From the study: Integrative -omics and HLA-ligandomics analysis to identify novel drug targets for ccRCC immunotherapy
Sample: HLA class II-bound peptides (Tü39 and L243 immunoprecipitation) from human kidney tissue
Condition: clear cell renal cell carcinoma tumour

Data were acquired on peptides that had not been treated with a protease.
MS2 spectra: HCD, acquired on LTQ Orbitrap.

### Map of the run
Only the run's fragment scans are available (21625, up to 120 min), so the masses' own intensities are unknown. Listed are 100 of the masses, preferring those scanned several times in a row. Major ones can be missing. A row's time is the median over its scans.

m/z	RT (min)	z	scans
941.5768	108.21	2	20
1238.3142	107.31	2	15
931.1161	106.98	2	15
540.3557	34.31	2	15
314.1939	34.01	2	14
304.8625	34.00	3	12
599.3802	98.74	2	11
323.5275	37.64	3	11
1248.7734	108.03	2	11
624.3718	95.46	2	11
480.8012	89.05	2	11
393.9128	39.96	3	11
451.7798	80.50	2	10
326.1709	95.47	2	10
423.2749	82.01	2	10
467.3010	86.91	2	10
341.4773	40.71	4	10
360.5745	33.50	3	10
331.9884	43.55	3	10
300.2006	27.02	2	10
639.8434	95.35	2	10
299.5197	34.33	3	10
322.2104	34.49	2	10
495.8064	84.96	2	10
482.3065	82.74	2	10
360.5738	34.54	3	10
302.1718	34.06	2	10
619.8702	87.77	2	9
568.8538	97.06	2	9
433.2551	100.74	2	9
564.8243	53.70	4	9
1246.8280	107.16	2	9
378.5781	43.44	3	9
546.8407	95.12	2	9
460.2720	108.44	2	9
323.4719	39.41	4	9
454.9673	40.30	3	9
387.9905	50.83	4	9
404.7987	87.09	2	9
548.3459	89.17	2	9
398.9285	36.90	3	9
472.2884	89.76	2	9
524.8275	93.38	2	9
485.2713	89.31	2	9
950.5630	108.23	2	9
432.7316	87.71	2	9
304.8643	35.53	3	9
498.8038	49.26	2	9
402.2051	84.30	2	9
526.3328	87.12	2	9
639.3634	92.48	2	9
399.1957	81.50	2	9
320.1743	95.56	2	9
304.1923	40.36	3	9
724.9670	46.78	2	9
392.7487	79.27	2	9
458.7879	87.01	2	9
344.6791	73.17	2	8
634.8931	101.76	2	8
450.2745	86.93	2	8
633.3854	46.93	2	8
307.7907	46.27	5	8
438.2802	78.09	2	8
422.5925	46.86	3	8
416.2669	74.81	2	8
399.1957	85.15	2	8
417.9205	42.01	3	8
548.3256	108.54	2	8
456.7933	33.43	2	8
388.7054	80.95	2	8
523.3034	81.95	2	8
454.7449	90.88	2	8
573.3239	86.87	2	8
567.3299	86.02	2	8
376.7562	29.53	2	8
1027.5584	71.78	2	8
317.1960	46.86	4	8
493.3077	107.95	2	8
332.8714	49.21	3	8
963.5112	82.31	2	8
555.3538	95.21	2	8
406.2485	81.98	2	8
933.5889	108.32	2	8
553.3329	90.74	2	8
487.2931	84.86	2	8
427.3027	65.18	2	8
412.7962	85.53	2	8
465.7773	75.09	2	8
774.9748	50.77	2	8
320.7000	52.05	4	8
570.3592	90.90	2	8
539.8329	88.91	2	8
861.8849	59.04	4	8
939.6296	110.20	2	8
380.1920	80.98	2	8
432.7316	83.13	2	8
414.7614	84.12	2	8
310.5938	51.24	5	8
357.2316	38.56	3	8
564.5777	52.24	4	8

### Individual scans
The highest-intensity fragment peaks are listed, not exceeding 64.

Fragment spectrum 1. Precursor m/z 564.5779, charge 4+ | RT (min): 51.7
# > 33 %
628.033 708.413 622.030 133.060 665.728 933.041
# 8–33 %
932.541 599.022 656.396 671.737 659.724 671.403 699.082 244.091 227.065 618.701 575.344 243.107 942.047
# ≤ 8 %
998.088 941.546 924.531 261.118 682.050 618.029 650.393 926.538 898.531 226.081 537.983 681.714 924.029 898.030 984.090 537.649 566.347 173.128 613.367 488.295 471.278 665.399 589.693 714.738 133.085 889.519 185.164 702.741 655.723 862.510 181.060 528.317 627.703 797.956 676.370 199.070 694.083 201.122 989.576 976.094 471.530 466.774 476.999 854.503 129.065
Fragment matches:
m/z 133.06: y1 +N
m/z 261.12: y2 +Q
m/z 681.71: y18^3
m/z 714.74: y19^3 +V
m/z 537.65: b14^3
m/z 862.51: b15^2 +L
m/z 575.34: b15^3
m/z 898.03: b16^2 +A
m/z 599.02: b16^3
m/z 941.55: b17^2 +S
m/z 628.03: b17^3
m/z 998.09: b18^2 +I
m/z 665.73: b18^3
m/z 708.41: b19^3 +Q
m/z 243.11: y2-H2O
m/z 244.09: y2-NH3
m/z 889.52: b16-NH3^2
m/z 932.54: b17-H2O^2
m/z 933.04: b17-NH3^2
m/z 989.58: b18-NH3^2
m/z 185.16: a2
m/z 173.13: SI-CO internal
m/z 201.12: SI internal
m/z 537.98: b14^3 M+1
m/z 682.05: y18^3 M+1
m/z 898.53: b16^2 M+1
m/z 942.05: b17^2 M+1
Candidate: IVGGRKARPRQFPFLASIQN [90%]
Source protein: Azurocidin (AZU1, P20160)

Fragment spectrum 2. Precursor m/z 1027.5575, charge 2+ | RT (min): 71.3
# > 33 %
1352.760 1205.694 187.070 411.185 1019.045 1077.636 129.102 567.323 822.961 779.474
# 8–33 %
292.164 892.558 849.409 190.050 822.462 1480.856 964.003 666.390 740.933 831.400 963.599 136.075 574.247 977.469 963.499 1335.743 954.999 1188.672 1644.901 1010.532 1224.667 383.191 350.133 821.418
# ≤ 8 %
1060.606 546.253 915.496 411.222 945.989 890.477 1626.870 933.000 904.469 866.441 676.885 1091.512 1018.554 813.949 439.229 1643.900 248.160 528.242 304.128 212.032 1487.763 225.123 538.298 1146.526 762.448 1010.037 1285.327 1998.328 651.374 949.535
Fragment matches:
m/z 248.16: y2 +TK
m/z 411.22: y3 +Y
m/z 567.32: y4 +R
m/z 666.39: y5 +V
m/z 779.47: y6 +L
m/z 892.56: y7 +L
m/z 963.60: y8 +A
m/z 1077.64: y9 +N
m/z 1205.69: y10 +Q
m/z 1352.76: y11 +F
m/z 676.89: y11^2
m/z 1480.86: y12 +K
m/z 740.93: y12^2
m/z 915.50: y15^2 +GEY
m/z 225.12: b2 +[-17.0265]-QL
m/z 411.19: b4 +GE
m/z 574.25: b5 +Y
m/z 849.41: b7 +KF
m/z 977.47: b8 +Q
m/z 1091.51: b9 +N
m/z 129.10: y1-H2O
m/z 762.45: y6-NH3
m/z 1060.61: y9-NH3
m/z 1188.67: y10-NH3
m/z 1335.74: y11-NH3
m/z 831.40: b7-H2O
m/z 1626.87: b14-NH3
m/z 945.99: b16-NH3^2
m/z 383.19: a4
m/z 546.25: a5
m/z 821.42: a7
m/z 1018.55: precursor-H2O^2
m/z 1019.05: precursor-NH3^2
m/z 187.07: GE internal
m/z 292.16: YK internal
m/z 350.13: GEY internal
m/z 439.23: YKF internal
m/z 136.08: immonium Y
Candidate: [-17.0265]-QLGEYKFQNALLVRYTK [99%]
Source protein: Albumin (ALB, P02768)

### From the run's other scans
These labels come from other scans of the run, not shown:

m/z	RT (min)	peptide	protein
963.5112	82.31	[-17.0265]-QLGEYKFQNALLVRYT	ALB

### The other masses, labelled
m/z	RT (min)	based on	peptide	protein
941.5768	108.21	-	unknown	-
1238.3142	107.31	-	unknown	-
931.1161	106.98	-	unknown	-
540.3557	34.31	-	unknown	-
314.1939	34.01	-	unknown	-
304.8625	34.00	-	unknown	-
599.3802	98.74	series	probably a PEG-type polymer or detergent, in a series with steps of C2H4O	-
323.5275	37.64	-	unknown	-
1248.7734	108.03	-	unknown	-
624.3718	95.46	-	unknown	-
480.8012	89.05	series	probably a PEG-type polymer or detergent, in a series with steps of C2H4O	-
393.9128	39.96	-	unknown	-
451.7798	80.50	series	probably a PEG-type polymer or detergent, in a series with steps of C2H4O	-
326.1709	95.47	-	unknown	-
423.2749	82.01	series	probably a PEG-type polymer or detergent, in a series with steps of C2H4O	-
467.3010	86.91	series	probably a PEG-type polymer or detergent, in a series with steps of C2H4O	-
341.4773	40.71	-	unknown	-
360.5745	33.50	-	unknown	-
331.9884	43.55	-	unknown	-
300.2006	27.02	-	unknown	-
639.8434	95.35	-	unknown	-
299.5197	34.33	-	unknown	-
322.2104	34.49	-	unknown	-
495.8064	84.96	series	probably a PEG-type polymer or detergent, in a series with steps of C2H4O	-
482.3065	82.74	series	probably a PEG-type polymer or detergent, in a series with steps of C2H4O	-
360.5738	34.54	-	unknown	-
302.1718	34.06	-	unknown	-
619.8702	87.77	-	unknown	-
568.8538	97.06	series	probably a PEG-type polymer or detergent, in a series with steps of C2H4O	-
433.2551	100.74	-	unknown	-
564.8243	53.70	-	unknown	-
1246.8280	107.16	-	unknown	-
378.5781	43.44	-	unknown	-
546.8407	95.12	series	probably a PEG-type polymer or detergent, in a series with steps of C2H4O	-
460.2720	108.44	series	probably a PEG-type polymer or detergent, in a series with steps of C2H4O	-
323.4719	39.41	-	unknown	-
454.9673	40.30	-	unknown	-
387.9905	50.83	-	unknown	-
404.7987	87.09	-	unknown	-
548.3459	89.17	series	probably a PEG-type polymer or detergent, in a series with steps of C2H4O	-
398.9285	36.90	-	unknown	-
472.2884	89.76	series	probably a PEG-type polymer or detergent, in a series with steps of C2H4O	-
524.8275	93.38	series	probably a PEG-type polymer or detergent, in a series with steps of C2H4O	-
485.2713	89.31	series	probably a PEG-type polymer or detergent, in a series with steps of C2H4O	-
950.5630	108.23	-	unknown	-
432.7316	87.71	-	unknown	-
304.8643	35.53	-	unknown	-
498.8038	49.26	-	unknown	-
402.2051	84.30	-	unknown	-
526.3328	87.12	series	probably a PEG-type polymer or detergent, in a series with steps of C2H4O	-
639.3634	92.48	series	probably a PEG-type polymer or detergent, in a series with steps of C2H4O	-
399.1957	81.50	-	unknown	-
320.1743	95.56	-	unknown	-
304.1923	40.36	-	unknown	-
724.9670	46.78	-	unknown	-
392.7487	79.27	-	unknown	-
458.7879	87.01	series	probably a PEG-type polymer or detergent, in a series with steps of C2H4O	-
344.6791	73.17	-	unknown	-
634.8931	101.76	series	probably a PEG-type polymer or detergent, in a series with steps of C2H4O	-
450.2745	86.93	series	probably a PEG-type polymer or detergent, in a series with steps of C2H4O	-
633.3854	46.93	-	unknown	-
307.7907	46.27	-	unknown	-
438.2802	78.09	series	probably a PEG-type polymer or detergent, in a series with steps of C2H4O	-
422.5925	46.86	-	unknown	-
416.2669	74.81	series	probably a PEG-type polymer or detergent, in a series with steps of C2H4O	-
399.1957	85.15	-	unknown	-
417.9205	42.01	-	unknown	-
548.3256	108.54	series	probably a PEG-type polymer or detergent, in a series with steps of C2H4O	-
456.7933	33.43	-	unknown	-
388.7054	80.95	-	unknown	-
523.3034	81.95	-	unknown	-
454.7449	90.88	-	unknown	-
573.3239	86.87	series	probably a PEG-type polymer or detergent, in a series with steps of C2H4O	-
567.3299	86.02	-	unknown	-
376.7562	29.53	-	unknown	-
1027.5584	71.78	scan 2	[-17.0265]-QLGEYKFQNALLVRYTK	ALB
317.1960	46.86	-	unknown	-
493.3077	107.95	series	probably a PEG-type polymer or detergent, in a series with steps of C2H4O	-
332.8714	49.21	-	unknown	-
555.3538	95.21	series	probably a PEG-type polymer or detergent, in a series with steps of C2H4O	-
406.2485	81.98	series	probably a PEG-type polymer or detergent, in a series with steps of C2H4O	-
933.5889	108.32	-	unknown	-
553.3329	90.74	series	probably a PEG-type polymer or detergent, in a series with steps of C2H4O	-
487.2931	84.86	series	probably a PEG-type polymer or detergent, in a series with steps of C2H4O	-
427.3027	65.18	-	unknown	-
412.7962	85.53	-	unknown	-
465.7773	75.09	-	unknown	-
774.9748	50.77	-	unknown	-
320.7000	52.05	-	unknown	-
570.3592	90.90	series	probably a PEG-type polymer or detergent, in a series with steps of C2H4O	-
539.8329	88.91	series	probably a PEG-type polymer or detergent, in a series with steps of C2H4O	-
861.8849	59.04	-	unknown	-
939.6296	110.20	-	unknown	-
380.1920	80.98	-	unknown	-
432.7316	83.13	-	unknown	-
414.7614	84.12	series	probably a PEG-type polymer or detergent, in a series with steps of C2H4O	-
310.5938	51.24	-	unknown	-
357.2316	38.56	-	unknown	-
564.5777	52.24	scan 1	IVGGRKARPRQFPFLASIQN	AZU1

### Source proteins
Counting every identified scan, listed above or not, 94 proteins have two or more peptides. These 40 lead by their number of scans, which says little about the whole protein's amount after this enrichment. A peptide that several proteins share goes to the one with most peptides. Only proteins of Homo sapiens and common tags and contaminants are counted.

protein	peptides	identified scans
Albumin (ALB, P02768)	17	113
Alpha-2-macroglobulin (A2M, P01023)	11	75
Azurocidin (AZU1, P20160)	6	39
Complement C1r subcomponent (C1R, P00736)	13	33
Complement C3 (C3, P01024)	8	29
Monocyte differentiation antigen CD14 (CD14, P08571)	6	27
Alkaline phosphatase, tissue-nonspecific isozyme (ALPL, P05186)	11	26
Vimentin (VIM, P08670)	15	23
Fibrinogen beta chain (FGB, P02675)	5	22
Keratin, type I cytoskeletal 9 (KRT9, P35527), a common contaminant	13	21
Fibronectin (FN1, P02751)	12	20
Gelsolin (GSN, P06396)	9	20
Probable serine carboxypeptidase CPVL (CPVL, Q9H3G5)	6	20
Apolipoprotein A-IV (APOA4, P06727)	8	19
Inter-alpha-trypsin inhibitor heavy chain H4 (ITIH4, Q14624)	10	18
Immunoglobulin heavy constant mu (IGHM, P01871) (or a close relative)	8	17
Thymosin beta-4 (TMSB4X, P62328)	9	16
Phosphoglycerate kinase 1 (PGK1, P00558)	5	16
Plasminogen activator inhibitor 1 (SERPINE1, P05121)	5	15
Prosaposin (PSAP, P07602)	6	14
Protein S100-A8 (S100A8, P05109)	5	13
Elongation factor 1-alpha 1 (EEF1A1, P68104) (or a close relative)	4	13
Hemoglobin subunit alpha (HBA1, P69905)	5	12
Calreticulin (CALR, P27797)	4	12
C-reactive protein (CRP, P02741)	4	12
Fibrinogen alpha chain (FGA, P02671)	4	12
Actin, cytoplasmic 1 (ACTB, P60709)	6	11
Cathepsin S (CTSS, P25774)	3	11
Dihydrolipoyllysine-residue acetyltransferase component of pyruvate dehydrogenase complex, mitochondrial (DLAT, P10515)	6	10
Cathepsin B (CTSB, P07858)	3	10
Ubiquitin carboxyl-terminal hydrolase isozyme L1 (UCHL1, P09936)	3	10
Syntenin-1 (SDCBP, O00560)	4	9
Prolow-density lipoprotein receptor-related protein 1 (LRP1, Q07954)	4	9
Vacuolar protein sorting-associated protein 26A (VPS26A, O75436)	3	9
Histone H2B type 1-M (H2BC14, Q99879)	3	9
Serpin H1 (SERPINH1, P50454)	3	9
Lysine--tRNA ligase (KARS1, Q15046)	3	9
Beta-casein (CSN2, P02666, Bos taurus), a common contaminant	6	8
Protein disulfide-isomerase (P4HB, P07237)	5	8
Lysosome membrane protein 2 (SCARB2, Q14108)	5	8